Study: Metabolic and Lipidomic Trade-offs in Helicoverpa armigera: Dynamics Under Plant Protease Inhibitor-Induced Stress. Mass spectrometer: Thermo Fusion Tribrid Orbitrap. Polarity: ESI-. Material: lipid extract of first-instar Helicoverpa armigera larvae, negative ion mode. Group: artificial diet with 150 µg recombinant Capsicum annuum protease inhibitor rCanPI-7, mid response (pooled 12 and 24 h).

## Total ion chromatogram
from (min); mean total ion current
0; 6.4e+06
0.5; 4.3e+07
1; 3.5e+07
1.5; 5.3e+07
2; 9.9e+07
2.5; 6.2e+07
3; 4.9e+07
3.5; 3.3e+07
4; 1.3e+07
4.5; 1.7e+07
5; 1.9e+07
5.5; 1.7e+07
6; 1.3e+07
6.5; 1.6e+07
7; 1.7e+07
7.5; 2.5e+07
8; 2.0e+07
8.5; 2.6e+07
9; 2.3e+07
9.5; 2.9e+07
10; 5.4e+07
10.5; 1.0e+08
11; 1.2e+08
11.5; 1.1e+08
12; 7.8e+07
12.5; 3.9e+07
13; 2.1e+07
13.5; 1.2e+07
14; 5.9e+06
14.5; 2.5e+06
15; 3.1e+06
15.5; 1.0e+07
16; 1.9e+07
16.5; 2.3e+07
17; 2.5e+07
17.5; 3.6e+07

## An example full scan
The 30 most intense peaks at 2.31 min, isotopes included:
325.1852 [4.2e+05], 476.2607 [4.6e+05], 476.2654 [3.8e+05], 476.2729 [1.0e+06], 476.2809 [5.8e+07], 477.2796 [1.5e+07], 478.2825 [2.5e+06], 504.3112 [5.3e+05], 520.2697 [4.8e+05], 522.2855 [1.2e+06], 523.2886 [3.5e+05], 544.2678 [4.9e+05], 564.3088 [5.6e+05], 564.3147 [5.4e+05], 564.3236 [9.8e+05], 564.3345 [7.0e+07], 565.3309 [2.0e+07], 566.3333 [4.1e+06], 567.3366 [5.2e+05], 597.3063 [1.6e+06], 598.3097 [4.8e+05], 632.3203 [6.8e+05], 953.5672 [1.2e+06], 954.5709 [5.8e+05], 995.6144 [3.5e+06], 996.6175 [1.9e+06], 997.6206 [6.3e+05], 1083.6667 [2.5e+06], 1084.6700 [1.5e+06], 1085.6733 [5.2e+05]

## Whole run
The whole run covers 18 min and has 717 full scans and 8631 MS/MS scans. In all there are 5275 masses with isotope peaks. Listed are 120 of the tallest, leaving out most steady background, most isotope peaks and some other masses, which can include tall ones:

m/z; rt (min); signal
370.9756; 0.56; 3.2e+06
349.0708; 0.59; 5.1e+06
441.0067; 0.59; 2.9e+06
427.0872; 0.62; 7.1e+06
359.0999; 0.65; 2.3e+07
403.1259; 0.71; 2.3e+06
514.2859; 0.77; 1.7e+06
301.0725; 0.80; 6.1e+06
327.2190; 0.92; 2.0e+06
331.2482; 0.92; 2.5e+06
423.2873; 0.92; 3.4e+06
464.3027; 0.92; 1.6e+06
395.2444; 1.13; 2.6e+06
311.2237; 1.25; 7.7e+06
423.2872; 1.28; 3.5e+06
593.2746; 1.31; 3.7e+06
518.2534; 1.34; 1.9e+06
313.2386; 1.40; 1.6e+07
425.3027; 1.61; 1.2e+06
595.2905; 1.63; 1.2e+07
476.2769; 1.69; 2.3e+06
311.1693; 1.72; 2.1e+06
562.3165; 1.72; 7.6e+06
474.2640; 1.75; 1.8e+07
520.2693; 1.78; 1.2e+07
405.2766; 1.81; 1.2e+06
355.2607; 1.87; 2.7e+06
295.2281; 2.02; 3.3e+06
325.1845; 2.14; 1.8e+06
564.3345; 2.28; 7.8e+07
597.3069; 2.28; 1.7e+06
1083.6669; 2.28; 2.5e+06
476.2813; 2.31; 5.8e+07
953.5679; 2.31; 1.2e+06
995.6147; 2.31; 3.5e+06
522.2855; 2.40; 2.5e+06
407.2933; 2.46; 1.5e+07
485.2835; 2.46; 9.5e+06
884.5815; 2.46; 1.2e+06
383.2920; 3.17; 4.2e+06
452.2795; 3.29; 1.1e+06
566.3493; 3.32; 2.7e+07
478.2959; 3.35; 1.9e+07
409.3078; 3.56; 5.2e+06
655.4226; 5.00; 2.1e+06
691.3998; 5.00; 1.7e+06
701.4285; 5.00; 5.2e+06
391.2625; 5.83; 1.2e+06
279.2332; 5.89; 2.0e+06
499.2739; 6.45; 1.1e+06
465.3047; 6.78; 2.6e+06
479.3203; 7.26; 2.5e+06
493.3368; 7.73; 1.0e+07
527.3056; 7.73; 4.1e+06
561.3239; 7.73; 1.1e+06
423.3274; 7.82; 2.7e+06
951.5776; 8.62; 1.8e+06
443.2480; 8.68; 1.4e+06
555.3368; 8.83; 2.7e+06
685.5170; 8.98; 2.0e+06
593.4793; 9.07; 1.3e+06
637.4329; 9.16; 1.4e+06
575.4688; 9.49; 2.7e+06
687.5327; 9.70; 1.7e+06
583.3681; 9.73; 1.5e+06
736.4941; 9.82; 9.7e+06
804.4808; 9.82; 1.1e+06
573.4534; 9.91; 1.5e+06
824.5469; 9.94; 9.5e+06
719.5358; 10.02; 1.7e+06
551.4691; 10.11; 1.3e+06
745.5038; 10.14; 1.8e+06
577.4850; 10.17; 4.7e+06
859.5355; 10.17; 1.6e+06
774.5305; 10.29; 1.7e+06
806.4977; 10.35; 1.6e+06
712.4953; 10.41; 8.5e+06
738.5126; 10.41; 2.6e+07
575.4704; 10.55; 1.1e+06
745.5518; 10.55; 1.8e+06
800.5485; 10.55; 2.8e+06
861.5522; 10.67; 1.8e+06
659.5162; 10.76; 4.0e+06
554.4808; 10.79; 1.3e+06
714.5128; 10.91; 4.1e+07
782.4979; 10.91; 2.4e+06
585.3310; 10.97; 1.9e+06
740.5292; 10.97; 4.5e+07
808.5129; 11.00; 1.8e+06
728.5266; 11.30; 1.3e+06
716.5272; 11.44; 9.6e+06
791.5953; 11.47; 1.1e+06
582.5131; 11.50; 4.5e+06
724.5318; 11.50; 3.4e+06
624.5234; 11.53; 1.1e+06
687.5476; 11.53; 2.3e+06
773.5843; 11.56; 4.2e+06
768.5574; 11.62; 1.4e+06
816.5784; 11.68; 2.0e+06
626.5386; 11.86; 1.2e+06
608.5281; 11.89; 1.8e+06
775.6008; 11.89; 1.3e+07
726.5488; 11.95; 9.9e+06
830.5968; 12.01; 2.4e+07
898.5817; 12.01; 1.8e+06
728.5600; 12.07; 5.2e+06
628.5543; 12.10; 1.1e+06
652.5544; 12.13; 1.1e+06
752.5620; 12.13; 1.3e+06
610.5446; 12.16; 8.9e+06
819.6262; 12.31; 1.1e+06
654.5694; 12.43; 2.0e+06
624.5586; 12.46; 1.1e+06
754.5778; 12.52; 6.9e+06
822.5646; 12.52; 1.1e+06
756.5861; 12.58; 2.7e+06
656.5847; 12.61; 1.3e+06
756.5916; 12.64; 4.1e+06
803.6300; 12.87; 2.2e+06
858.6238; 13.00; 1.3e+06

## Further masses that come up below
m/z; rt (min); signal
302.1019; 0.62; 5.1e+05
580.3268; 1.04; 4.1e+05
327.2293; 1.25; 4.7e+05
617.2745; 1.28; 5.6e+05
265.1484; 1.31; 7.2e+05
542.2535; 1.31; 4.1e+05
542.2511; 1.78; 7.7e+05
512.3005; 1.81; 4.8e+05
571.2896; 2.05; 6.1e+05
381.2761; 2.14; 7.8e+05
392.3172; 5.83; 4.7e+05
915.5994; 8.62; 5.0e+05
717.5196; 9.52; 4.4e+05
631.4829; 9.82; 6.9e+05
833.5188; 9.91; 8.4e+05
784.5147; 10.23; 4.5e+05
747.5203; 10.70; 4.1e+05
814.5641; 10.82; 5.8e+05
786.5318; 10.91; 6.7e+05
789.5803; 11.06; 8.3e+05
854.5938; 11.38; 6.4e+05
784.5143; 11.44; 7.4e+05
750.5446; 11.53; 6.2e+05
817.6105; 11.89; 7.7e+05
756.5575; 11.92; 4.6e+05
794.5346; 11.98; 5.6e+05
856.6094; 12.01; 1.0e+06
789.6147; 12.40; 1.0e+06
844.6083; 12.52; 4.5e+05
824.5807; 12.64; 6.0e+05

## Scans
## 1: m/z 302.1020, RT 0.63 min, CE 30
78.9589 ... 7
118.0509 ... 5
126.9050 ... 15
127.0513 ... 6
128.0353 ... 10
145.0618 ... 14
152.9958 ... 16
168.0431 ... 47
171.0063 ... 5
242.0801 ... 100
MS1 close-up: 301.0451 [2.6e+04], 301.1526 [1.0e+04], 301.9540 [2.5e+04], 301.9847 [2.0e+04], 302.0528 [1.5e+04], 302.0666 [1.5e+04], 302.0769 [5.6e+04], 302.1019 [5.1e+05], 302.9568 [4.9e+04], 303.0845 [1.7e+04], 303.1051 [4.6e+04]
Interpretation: C8H20NO6P, [M+HCOO]-: Glycero-3-phosphocholine or an isomer (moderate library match). C[N+](C)(C)CCOP(=O)([O-])OCC(O)CO. (Lipids and lipid-like molecules > Glycerophospholipids).
Peak assignments: m/z 78.9589 O3P-; m/z 152.9958 C3H6O5P-; m/z 168.0431 C4H11NO4P-; m/z 171.0063 C3H8O6P-; m/z 242.0801 C7H17NO6P- (loss of C2H4O2)

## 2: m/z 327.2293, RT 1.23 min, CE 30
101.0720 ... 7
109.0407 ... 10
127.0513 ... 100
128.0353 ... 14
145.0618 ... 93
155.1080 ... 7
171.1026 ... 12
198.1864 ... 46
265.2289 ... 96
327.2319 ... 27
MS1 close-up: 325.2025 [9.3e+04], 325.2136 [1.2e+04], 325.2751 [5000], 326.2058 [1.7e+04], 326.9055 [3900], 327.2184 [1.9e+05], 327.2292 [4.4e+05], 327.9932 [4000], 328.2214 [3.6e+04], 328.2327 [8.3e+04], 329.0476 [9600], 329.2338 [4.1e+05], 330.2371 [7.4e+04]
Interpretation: 5-amino-2-(dodecanoylamino)-5-oxopentanoic acid, CCCCCCCCCCCC(=O)NC(CCC(N)=O)C(=O)O or a close isomer (C17H32N2O4, [M-H]-). Likely class: Carboxylic acids and derivatives.
Peak assignments: m/z 101.0720 C4H9N2O-; m/z 109.0407 C5H5N2O-; m/z 127.0513 C5H7N2O2-; m/z 128.0353 C5H6NO3-; m/z 145.0618 C5H9N2O3-; m/z 155.1080 C9H15O2-; m/z 171.1026 C9H15O3-; m/z 198.1864 C12H24NO-; m/z 265.2289 C16H29N2O- (loss of CH2O3); m/z 327.2319 C17H31N2O4- (precursor)
Chance of each structure for C17H32N2O4 [M-H]-: 5-amino-2-(dodecanoylamino)-5-oxopentanoic acid, CCCCCCCCCCCC(=O)NC(CCC(N)=O)C(=O)O: 43%; other: 57%

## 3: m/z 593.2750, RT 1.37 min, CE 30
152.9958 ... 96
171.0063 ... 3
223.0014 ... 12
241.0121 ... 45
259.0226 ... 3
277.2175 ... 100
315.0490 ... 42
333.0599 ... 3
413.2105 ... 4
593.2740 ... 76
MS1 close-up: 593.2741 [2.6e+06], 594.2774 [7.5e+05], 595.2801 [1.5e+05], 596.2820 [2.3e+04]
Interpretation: Lipid: LPI 18:3 (C27H47O12P, [M-H]-).
Peak assignments: m/z 152.9958 C3H6O5P-; m/z 223.0014 C6H8O7P-; m/z 241.0121 C6H10O8P-; m/z 277.2175 C18H29O2-; m/z 315.0490 C9H16O10P-; m/z 413.2105 C21H34O6P-; m/z 593.2740 C27H46O12P- (precursor)

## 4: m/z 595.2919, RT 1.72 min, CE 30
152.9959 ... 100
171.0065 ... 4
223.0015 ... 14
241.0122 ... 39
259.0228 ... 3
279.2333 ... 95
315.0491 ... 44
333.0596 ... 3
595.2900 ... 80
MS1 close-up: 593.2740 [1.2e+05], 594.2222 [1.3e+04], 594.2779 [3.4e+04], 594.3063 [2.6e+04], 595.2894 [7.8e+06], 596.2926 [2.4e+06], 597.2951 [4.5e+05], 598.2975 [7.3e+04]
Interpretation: [M-H]- of LPI 18:2, C27H49O12P (rule-based lipid annotation).
Peak assignments: m/z 152.9959 C3H6O5P-; m/z 223.0015 C6H8O7P-; m/z 241.0122 C6H10O8P-; m/z 279.2333 C18H31O2-; m/z 315.0491 C9H16O10P-; m/z 595.2900 C27H48O12P- (precursor)

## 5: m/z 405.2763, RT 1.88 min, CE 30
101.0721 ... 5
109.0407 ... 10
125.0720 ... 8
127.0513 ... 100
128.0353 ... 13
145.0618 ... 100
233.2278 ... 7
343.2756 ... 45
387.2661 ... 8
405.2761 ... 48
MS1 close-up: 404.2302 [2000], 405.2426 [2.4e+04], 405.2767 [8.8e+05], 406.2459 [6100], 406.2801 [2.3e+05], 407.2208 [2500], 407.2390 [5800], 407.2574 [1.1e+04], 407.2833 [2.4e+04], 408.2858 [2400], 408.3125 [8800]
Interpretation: Likely the lipid FA 18:3 amide of glutamine (C23H38N2O4, [M-H]-).
Peak assignments: m/z 101.0721 C4H9N2O-; m/z 109.0407 C5H5N2O-; m/z 125.0720 C6H9N2O-; m/z 127.0513 C5H7N2O2-; m/z 128.0353 C5H6NO3-; m/z 145.0618 C5H9N2O3-; m/z 233.2278 C17H29-; m/z 343.2756 C22H35N2O- (loss of CH2O3); m/z 387.2661 C23H35N2O3- (loss of H2O); m/z 405.2761 C23H37N2O4- (precursor)

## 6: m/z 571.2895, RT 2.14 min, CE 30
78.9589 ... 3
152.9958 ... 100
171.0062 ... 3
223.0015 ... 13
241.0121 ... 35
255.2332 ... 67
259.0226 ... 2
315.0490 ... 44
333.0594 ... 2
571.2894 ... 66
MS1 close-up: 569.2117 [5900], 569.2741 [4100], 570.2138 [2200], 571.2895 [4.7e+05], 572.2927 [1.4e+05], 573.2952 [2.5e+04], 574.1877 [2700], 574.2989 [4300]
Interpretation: Fragments are those of a lysophosphatidylinositol. Mass fits LPI 16:0, C25H49O12P, as [M-H]-.
Peak assignments: m/z 152.9958 C3H6O5P-; m/z 223.0015 C6H8O7P-; m/z 241.0121 C6H10O8P-; m/z 255.2332 C16H31O2-; m/z 315.0490 C9H16O10P-; m/z 571.2894 C25H48O12P- (precursor)

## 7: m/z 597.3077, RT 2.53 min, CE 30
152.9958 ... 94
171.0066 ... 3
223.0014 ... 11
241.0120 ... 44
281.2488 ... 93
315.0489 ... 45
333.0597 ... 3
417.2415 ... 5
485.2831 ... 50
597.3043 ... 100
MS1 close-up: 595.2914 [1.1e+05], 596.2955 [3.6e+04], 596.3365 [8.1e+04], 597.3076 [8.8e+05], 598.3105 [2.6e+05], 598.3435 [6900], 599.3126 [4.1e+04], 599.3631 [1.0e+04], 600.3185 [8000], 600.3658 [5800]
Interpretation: Fragments are those of a lysophosphatidylinositol. Mass fits LPI 18:1, C27H51O12P, as [M-H]-.
Peak assignments: m/z 152.9958 C3H6O5P-; m/z 223.0014 C6H8O7P-; m/z 241.0120 C6H10O8P-; m/z 281.2488 C18H33O2-; m/z 315.0489 C9H16O10P-; m/z 417.2415 C21H38O6P-; m/z 597.3043 C27H50O12P- (precursor)

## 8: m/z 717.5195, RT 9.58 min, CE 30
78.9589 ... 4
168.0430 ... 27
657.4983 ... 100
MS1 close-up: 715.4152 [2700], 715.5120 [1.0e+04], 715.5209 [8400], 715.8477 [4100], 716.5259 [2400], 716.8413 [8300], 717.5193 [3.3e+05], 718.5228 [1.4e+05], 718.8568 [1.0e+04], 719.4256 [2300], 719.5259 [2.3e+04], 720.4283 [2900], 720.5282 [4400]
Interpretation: [M+HCOO]- of SM 32:2;O2, C37H73N2O6P.
Peak assignments: m/z 168.0430 C4H11NO4P-; m/z 657.4983 C36H70N2O6P- (loss of C2H4O2)

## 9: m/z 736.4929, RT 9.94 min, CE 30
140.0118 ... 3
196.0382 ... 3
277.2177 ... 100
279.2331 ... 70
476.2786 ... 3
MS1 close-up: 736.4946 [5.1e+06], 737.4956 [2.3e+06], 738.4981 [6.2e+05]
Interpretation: Level 3: PE 18:2_18:3 | C41H72NO8P | [M-H]-.
Peak assignments: m/z 277.2177 C18H29O2-; m/z 279.2331 C18H31O2-

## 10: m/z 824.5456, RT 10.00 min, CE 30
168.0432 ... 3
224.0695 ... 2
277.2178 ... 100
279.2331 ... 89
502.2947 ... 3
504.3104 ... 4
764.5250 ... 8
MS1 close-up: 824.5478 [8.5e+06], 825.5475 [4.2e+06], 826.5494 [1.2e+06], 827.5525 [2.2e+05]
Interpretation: Lipid: PC 18:2_18:3 (C44H78NO8P, [M+HCOO]-).
Peak assignments: m/z 277.2178 C18H29O2-; m/z 279.2331 C18H31O2-; m/z 764.5250 C43H75NO8P- (loss of C2H4O2)

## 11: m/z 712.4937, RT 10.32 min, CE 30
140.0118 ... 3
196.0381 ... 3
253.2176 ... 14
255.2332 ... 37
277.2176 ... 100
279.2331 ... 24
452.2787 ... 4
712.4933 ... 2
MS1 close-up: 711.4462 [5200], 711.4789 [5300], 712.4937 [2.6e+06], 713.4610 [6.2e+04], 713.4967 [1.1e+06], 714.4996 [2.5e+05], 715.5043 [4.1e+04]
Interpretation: [M-H]- of PE 34:3, C39H72NO8P (rule-based lipid annotation). Only the total of carbons and double bonds is known.
Peak assignments: m/z 253.2176 C16H29O2-; m/z 255.2332 C16H31O2-; m/z 277.2176 C18H29O2-; m/z 279.2331 C18H31O2-; m/z 712.4933 C39H71NO8P- (precursor)

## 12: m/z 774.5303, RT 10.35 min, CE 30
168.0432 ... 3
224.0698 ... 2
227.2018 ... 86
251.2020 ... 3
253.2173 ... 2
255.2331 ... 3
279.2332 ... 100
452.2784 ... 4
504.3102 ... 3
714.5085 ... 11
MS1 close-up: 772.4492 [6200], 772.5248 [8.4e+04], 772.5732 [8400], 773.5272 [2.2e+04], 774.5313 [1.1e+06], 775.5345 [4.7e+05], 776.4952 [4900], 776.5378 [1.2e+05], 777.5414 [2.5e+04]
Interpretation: Level 3: PC 14:0_18:2 | C40H76NO8P | [M+HCOO]-.
Peak assignments: m/z 227.2018 C14H27O2-; m/z 279.2332 C18H31O2-; m/z 714.5085 C39H73NO8P- (loss of C2H4O2)

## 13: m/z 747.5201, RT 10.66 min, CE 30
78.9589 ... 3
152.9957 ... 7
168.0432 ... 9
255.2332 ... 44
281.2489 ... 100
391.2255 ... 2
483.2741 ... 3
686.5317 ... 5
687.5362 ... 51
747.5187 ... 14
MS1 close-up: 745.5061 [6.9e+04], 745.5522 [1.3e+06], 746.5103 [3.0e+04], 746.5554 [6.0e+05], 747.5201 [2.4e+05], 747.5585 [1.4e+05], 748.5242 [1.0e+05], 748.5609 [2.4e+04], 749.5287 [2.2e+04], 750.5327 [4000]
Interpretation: phosphatidylglycerol (or its isomer BMP); PG 16:0_18:1; C40H77O10P; [M-H]-.
Peak assignments: m/z 152.9957 C3H6O5P-; m/z 255.2332 C16H31O2-; m/z 281.2489 C18H33O2-; m/z 747.5187 C40H76O10P- (precursor)

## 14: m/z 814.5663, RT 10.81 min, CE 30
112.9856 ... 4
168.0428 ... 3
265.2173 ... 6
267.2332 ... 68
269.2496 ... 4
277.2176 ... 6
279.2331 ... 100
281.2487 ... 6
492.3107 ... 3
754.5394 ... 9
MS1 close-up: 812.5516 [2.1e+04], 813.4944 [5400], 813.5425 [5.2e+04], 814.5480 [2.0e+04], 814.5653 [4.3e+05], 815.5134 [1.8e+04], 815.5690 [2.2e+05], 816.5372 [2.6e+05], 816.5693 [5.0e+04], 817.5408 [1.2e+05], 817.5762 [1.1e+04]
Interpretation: PC 17:1_18:2, C43H80NO8P, [M+HCOO]-; phosphatidylcholine by its class-specific fragments.
Peak assignments: m/z 265.2173 C17H29O2-; m/z 267.2332 C17H31O2-; m/z 277.2176 C18H29O2-; m/z 279.2331 C18H31O2-; m/z 281.2487 C18H33O2-; m/z 754.5394 C42H77NO8P- (loss of C2H4O2)

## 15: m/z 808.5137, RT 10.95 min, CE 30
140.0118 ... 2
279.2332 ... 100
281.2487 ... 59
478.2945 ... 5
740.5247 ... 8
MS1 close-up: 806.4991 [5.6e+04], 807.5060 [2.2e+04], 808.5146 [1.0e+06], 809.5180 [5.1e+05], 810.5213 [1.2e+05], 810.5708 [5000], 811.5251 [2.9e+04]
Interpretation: Likely the lipid PE 36:3 (C41H76NO8P, [M-H+HCOONa]-). This ion alone may not settle the call.
Peak assignments: m/z 279.2332 C18H31O2-; m/z 281.2487 C18H33O2-; m/z 478.2945 C23H45NO7P-

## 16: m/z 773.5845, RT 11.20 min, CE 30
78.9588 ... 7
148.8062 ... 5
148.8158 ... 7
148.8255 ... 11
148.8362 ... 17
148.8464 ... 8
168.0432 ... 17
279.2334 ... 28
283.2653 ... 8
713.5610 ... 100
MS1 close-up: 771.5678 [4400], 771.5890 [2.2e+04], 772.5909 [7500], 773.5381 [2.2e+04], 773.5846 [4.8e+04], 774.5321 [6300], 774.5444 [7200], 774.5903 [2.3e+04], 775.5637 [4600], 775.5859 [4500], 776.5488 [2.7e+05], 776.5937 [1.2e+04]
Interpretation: SM 36:2;O2, C41H81N2O6P, [M+HCOO]-; sphingomyelin by its class-specific fragments.
Peak assignments: m/z 78.9588 O3P-; m/z 168.0432 C4H11NO4P-; m/z 279.2334 C18H31O2-; m/z 283.2653 C18H35O2-; m/z 713.5610 C40H78N2O6P- (loss of C2H4O2)

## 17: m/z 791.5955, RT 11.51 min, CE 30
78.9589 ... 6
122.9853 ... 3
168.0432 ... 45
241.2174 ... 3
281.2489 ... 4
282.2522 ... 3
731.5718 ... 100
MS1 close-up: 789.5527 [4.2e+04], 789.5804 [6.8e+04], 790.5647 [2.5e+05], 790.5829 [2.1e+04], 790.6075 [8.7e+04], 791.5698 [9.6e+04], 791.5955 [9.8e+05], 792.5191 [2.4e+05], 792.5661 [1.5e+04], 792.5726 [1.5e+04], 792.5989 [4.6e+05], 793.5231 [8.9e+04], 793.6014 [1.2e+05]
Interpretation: Tentatively the lipid SM 36:1;O3 (C41H83N2O7P, [M+HCOO]-).
Peak assignments: m/z 78.9589 O3P-; m/z 168.0432 C4H11NO4P-; m/z 731.5718 C40H80N2O7P- (loss of C2H4O2)

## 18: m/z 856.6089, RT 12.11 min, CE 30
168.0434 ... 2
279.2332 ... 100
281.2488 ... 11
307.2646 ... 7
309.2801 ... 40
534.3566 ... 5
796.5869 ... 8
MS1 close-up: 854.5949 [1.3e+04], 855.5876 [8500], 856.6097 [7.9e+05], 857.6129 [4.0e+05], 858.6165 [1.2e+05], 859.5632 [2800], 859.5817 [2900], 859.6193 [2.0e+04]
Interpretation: Fragments are those of a phosphatidylcholine. Mass fits PC 18:2_20:1, C46H86NO8P, as [M+HCOO]-.
Peak assignments: m/z 279.2332 C18H31O2-; m/z 281.2488 C18H33O2-; m/z 307.2646 C20H35O2-; m/z 309.2801 C20H37O2-; m/z 534.3566 C27H53NO7P-; m/z 796.5869 C45H83NO8P- (loss of C2H4O2)

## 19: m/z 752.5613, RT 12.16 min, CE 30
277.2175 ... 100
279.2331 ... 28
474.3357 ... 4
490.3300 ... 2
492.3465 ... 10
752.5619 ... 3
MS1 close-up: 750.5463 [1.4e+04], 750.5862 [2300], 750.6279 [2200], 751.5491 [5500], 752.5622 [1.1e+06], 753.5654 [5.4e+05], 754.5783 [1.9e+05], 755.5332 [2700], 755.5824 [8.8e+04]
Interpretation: Tentatively the lipid PE O-38:4 (C43H80NO7P, [M-H]-).
Peak assignments: m/z 277.2175 C18H29O2-; m/z 279.2331 C18H31O2-; m/z 492.3465 C25H51NO6P-; m/z 752.5619 C43H79NO7P- (precursor)

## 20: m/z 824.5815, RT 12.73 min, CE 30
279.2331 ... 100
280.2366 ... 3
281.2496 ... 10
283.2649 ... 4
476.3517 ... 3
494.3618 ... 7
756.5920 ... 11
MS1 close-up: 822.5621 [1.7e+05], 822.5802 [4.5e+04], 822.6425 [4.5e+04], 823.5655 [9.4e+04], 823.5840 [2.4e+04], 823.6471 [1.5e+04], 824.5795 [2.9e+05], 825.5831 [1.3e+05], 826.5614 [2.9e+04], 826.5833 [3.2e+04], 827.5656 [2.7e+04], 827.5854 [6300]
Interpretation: Likely the lipid PE O-38:2 (C43H84NO7P, [M-H+HCOONa]-). This ion alone may not settle the call.
Peak assignments: m/z 279.2331 C18H31O2-; m/z 281.2496 C18H33O2-; m/z 494.3618 C25H53NO6P-

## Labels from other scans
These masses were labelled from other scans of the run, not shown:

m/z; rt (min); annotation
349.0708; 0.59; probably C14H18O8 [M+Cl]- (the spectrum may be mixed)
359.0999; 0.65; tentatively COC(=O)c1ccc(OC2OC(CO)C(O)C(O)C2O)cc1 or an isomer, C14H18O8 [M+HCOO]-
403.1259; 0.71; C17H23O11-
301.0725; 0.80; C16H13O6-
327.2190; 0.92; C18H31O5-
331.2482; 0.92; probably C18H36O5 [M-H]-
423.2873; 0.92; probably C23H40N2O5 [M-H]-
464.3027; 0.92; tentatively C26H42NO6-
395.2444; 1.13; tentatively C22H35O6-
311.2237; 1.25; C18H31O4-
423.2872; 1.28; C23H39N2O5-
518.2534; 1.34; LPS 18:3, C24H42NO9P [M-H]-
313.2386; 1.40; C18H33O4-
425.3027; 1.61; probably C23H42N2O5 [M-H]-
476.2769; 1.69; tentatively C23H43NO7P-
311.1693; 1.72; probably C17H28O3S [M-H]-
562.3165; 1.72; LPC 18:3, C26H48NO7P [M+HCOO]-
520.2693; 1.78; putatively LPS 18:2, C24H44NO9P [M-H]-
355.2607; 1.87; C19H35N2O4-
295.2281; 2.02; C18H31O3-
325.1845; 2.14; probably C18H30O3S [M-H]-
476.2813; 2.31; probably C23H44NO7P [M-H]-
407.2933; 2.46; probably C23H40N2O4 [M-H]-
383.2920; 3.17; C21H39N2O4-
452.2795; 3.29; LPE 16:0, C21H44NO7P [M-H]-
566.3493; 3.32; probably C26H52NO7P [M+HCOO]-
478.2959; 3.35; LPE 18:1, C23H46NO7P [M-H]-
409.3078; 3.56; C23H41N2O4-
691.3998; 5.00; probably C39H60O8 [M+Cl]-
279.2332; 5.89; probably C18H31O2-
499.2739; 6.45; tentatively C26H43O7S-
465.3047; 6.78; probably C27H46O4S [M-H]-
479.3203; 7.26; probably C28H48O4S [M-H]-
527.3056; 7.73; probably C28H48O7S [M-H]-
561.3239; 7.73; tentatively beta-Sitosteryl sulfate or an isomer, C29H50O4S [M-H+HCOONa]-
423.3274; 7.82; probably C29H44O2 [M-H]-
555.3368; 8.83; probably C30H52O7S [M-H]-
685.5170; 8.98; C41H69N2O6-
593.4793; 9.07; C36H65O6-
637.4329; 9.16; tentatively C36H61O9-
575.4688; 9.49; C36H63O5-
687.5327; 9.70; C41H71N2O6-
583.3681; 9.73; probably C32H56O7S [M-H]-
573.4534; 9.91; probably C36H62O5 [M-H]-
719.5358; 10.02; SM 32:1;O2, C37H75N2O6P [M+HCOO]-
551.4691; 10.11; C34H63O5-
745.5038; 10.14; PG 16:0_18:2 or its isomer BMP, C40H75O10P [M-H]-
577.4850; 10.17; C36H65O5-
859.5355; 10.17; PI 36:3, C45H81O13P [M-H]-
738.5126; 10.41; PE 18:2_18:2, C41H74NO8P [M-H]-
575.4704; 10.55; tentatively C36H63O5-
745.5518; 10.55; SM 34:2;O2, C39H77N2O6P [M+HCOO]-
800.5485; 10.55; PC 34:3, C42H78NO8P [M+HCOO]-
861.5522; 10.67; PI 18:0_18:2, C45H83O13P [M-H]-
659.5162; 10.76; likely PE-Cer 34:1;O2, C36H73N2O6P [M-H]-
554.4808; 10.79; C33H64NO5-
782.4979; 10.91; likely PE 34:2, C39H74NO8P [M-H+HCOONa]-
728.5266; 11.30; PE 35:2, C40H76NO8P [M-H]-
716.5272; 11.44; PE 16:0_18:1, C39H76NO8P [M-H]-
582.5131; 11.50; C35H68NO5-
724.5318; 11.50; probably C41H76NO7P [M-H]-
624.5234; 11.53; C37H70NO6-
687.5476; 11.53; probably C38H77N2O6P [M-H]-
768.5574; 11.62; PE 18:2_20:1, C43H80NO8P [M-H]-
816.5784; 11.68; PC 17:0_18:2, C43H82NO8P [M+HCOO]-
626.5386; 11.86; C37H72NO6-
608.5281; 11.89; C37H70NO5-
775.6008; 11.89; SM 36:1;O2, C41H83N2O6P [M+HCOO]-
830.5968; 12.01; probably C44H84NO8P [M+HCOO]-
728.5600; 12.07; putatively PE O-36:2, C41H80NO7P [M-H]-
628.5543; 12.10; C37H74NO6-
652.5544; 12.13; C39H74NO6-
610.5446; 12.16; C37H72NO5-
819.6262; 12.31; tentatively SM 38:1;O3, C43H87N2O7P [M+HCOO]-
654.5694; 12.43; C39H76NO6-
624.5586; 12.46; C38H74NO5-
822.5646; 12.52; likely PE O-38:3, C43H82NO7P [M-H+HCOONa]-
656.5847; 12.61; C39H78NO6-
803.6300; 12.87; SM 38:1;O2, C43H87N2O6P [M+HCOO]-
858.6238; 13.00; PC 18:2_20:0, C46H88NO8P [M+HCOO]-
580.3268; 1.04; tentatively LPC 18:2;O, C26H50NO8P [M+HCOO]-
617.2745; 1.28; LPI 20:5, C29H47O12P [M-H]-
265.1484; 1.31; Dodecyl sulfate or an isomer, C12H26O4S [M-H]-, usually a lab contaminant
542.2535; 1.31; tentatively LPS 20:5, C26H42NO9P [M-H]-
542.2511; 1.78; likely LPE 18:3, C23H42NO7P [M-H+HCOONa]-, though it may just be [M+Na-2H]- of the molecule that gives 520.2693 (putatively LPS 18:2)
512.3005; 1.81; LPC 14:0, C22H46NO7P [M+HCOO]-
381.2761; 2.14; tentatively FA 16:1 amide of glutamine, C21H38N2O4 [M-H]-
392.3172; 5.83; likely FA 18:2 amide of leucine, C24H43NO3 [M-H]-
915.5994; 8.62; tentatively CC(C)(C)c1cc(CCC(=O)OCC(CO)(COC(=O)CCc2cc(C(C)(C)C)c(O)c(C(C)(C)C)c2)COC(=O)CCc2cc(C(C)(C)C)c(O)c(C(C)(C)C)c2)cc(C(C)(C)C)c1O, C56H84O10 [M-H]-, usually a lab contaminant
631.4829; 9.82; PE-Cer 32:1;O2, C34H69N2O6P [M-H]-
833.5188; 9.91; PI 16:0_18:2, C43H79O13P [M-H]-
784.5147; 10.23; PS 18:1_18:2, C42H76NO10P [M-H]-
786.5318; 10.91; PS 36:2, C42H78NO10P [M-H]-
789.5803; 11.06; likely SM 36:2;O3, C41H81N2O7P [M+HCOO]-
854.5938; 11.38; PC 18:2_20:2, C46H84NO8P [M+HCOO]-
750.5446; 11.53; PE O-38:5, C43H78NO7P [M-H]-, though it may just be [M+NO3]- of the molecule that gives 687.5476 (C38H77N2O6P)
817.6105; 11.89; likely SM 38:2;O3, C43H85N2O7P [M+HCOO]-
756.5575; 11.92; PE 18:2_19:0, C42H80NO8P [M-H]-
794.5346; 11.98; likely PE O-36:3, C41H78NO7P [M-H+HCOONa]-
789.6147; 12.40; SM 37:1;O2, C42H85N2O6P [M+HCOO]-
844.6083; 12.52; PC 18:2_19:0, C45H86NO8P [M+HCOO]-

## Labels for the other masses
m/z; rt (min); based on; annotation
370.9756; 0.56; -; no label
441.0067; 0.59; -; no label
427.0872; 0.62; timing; probably [M+HCOO+HCOONa]- of the molecule that gives 359.0999 (tentatively COC(=O)c1ccc(OC2OC(CO)C(O)C(O)C2O)cc1 or an isomer)
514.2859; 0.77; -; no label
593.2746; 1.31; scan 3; LPI 18:3, C27H47O12P [M-H]-
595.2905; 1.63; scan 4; LPI 18:2, C27H49O12P [M-H]-
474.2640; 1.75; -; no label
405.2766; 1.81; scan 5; likely FA 18:3 amide of glutamine, C23H38N2O4 [M-H]-
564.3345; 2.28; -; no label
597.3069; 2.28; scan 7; LPI 18:1, C27H51O12P [M-H]-
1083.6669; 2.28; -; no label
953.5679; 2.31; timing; probably [2M-H]- of the molecule that gives 476.2813 (C23H44NO7P)
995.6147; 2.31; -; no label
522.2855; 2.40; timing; probably [M+HCOO]- of the molecule that gives 476.2813 (C23H44NO7P)
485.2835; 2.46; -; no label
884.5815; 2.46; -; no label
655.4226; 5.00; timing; probably [M-H]- of the molecule that gives 691.3998 (C39H60O8)
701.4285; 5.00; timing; probably [M+HCOO]- of the molecule that gives 691.3998 (C39H60O8)
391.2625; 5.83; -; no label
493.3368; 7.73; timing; probably [M-H]- of the molecule that gives 561.3239 (tentatively beta-Sitosteryl sulfate or an isomer)
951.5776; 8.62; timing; probably [M+Cl]- of the molecule that gives 915.5994 (C56H84O10), usually a lab contaminant
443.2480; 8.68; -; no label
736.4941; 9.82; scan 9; PE 18:2_18:3, C41H72NO8P [M-H]-
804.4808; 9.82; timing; probably [M-H+HCOONa]- of the molecule that gives 736.4941 (PE 18:2_18:3)
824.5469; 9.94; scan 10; PC 18:2_18:3, C44H78NO8P [M+HCOO]-
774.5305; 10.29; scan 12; PC 14:0_18:2, C40H76NO8P [M+HCOO]-
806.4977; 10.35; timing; probably [M-H+HCOONa]- of the molecule that gives 738.5126 (PE 18:2_18:2)
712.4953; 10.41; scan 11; PE 34:3, C39H72NO8P [M-H]-
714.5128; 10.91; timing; probably [M-H]- of the molecule that gives 782.4979 (likely PE 34:2)
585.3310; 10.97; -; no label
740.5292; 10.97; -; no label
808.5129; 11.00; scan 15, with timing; likely PE 36:3, C41H76NO8P [M-H+HCOONa]-, though it may just be [M+Na-2H]- of the molecule that gives 786.5318 (PS 36:2)
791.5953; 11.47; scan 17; tentatively SM 36:1;O3, C41H83N2O7P [M+HCOO]-
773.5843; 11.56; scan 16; SM 36:2;O2, C41H81N2O6P [M+HCOO]-
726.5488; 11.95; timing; probably [M-H]- of the molecule that gives 794.5346 (likely PE O-36:3)
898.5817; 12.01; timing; probably [M+HCOO+HCOONa]- of the molecule that gives 830.5968 (C44H84NO8P)
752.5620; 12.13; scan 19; tentatively PE O-38:4, C43H80NO7P [M-H]-
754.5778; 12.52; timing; probably [M-H]- of the molecule that gives 822.5646 (likely PE O-38:3)
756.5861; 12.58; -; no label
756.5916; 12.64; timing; probably [M-H]- of the molecule that gives 824.5807 (likely PE O-38:2)
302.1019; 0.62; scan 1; tentatively Glycero-3-phosphocholine or an isomer, C8H20NO6P [M+HCOO]-
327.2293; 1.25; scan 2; 5-amino-2-(dodecanoylamino)-5-oxopentanoic acid or an isomer, C17H32N2O4 [M-H]-
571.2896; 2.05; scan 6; LPI 16:0, C25H49O12P [M-H]-
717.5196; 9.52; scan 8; SM 32:2;O2, C37H73N2O6P [M+HCOO]-
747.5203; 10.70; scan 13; PG 16:0_18:1 or its isomer BMP, C40H77O10P [M-H]-
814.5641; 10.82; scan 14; PC 17:1_18:2, C43H80NO8P [M+HCOO]-
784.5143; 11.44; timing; probably [M-H+HCOONa]- of the molecule that gives 716.5272 (PE 16:0_18:1)
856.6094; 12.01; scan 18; PC 18:2_20:1, C46H86NO8P [M+HCOO]-
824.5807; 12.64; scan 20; likely PE O-38:2, C43H84NO7P [M-H+HCOONa]-

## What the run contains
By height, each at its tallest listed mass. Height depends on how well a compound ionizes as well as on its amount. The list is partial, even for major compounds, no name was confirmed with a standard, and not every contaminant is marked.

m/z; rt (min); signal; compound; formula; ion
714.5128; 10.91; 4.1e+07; likely PE 34:2; C39H74NO8P; probably [M-H]-
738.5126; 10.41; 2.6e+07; PE 18:2_18:2; C41H74NO8P; [M-H]-
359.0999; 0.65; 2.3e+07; tentatively COC(=O)c1ccc(OC2OC(CO)C(O)C(O)C2O)cc1 or an isomer; C14H18O8; [M+HCOO]-
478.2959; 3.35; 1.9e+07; LPE 18:1; C23H46NO7P; [M-H]-
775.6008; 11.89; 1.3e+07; SM 36:1;O2; C41H83N2O6P; [M+HCOO]-
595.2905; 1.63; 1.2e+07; LPI 18:2; C27H49O12P; [M-H]-
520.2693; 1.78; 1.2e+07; putatively LPS 18:2; C24H44NO9P; [M-H]-
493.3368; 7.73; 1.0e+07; tentatively beta-Sitosteryl sulfate or an isomer; C29H50O4S; probably [M-H]-
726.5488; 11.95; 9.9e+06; likely PE O-36:3; C41H78NO7P; probably [M-H]-
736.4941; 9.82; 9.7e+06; PE 18:2_18:3; C41H72NO8P; [M-H]-
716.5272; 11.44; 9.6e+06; PE 16:0_18:1; C39H76NO8P; [M-H]-
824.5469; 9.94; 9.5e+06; PC 18:2_18:3; C44H78NO8P; [M+HCOO]-
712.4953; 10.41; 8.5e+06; PE 34:3; C39H72NO8P; [M-H]-
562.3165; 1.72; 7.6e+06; LPC 18:3; C26H48NO7P; [M+HCOO]-
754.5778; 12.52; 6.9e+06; likely PE O-38:3; C43H82NO7P; probably [M-H]-
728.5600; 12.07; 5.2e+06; putatively PE O-36:2; C41H80NO7P; [M-H]-
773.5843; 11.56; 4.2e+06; SM 36:2;O2; C41H81N2O6P; [M+HCOO]-
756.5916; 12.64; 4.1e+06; likely PE O-38:2; C43H84NO7P; probably [M-H]-
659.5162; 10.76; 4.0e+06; likely PE-Cer 34:1;O2; C36H73N2O6P; [M-H]-
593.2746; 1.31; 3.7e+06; LPI 18:3; C27H47O12P; [M-H]-
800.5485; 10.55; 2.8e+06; PC 34:3; C42H78NO8P; [M+HCOO]-
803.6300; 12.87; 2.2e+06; SM 38:1;O2; C43H87N2O6P; [M+HCOO]-
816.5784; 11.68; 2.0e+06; PC 17:0_18:2; C43H82NO8P; [M+HCOO]-
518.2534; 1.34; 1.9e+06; LPS 18:3; C24H42NO9P; [M-H]-
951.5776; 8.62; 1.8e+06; tentatively CC(C)(C)c1cc(CCC(=O)OCC(CO)(COC(=O)CCc2cc(C(C)(C)C)c(O)c(C(C)(C)C)c2)COC(=O)CCc2cc(C(C)(C)C)c(O)c(C(C)(C)C)c2)cc(C(C)(C)C)c1O, usually a lab contaminant; C56H84O10; probably [M+Cl]-
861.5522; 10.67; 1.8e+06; PI 18:0_18:2; C45H83O13P; [M-H]-
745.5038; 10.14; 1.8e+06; PG 16:0_18:2 or its isomer BMP; C40H75O10P; [M-H]-
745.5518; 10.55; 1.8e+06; SM 34:2;O2; C39H77N2O6P; [M+HCOO]-
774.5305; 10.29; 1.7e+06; PC 14:0_18:2; C40H76NO8P; [M+HCOO]-
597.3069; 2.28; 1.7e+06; LPI 18:1; C27H51O12P; [M-H]-
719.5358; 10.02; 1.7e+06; SM 32:1;O2; C37H75N2O6P; [M+HCOO]-
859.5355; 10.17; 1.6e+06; PI 36:3; C45H81O13P; [M-H]-
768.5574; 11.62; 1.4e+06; PE 18:2_20:1; C43H80NO8P; [M-H]-
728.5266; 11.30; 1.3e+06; PE 35:2; C40H76NO8P; [M-H]-
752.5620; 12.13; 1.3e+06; tentatively PE O-38:4; C43H80NO7P; [M-H]-
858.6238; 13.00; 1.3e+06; PC 18:2_20:0; C46H88NO8P; [M+HCOO]-
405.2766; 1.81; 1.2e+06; likely FA 18:3 amide of glutamine; C23H38N2O4; [M-H]-
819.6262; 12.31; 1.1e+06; tentatively SM 38:1;O3; C43H87N2O7P; [M+HCOO]-
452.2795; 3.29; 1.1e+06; LPE 16:0; C21H44NO7P; [M-H]-
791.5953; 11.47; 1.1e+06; tentatively SM 36:1;O3; C41H83N2O7P; [M+HCOO]-
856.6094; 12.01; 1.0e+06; PC 18:2_20:1; C46H86NO8P; [M+HCOO]-
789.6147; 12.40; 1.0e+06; SM 37:1;O2; C42H85N2O6P; [M+HCOO]-
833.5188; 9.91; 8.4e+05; PI 16:0_18:2; C43H79O13P; [M-H]-
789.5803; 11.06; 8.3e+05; likely SM 36:2;O3; C41H81N2O7P; [M+HCOO]-
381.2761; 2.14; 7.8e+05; tentatively FA 16:1 amide of glutamine; C21H38N2O4; [M-H]-
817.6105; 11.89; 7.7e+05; likely SM 38:2;O3; C43H85N2O7P; [M+HCOO]-
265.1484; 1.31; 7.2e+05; Dodecyl sulfate or an isomer, usually a lab contaminant; C12H26O4S; [M-H]-
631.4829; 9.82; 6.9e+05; PE-Cer 32:1;O2; C34H69N2O6P; [M-H]-
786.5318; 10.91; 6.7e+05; PS 36:2; C42H78NO10P; [M-H]-
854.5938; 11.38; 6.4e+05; PC 18:2_20:2; C46H84NO8P; [M+HCOO]-
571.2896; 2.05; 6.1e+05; LPI 16:0; C25H49O12P; [M-H]-
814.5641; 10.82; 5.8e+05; PC 17:1_18:2; C43H80NO8P; [M+HCOO]-
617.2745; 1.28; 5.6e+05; LPI 20:5; C29H47O12P; [M-H]-
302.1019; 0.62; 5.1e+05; tentatively Glycero-3-phosphocholine or an isomer; C8H20NO6P; [M+HCOO]-
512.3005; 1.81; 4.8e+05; LPC 14:0; C22H46NO7P; [M+HCOO]-
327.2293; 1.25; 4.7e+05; 5-amino-2-(dodecanoylamino)-5-oxopentanoic acid or an isomer; C17H32N2O4; [M-H]-
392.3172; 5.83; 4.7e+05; likely FA 18:2 amide of leucine; C24H43NO3; [M-H]-
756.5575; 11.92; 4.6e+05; PE 18:2_19:0; C42H80NO8P; [M-H]-
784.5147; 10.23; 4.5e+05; PS 18:1_18:2; C42H76NO10P; [M-H]-
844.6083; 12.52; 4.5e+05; PC 18:2_19:0; C45H86NO8P; [M+HCOO]-
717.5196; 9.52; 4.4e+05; SM 32:2;O2; C37H73N2O6P; [M+HCOO]-
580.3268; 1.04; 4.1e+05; tentatively LPC 18:2;O; C26H50NO8P; [M+HCOO]-
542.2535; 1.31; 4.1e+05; tentatively LPS 20:5; C26H42NO9P; [M-H]-
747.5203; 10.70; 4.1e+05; PG 16:0_18:1 or its isomer BMP; C40H77O10P; [M-H]-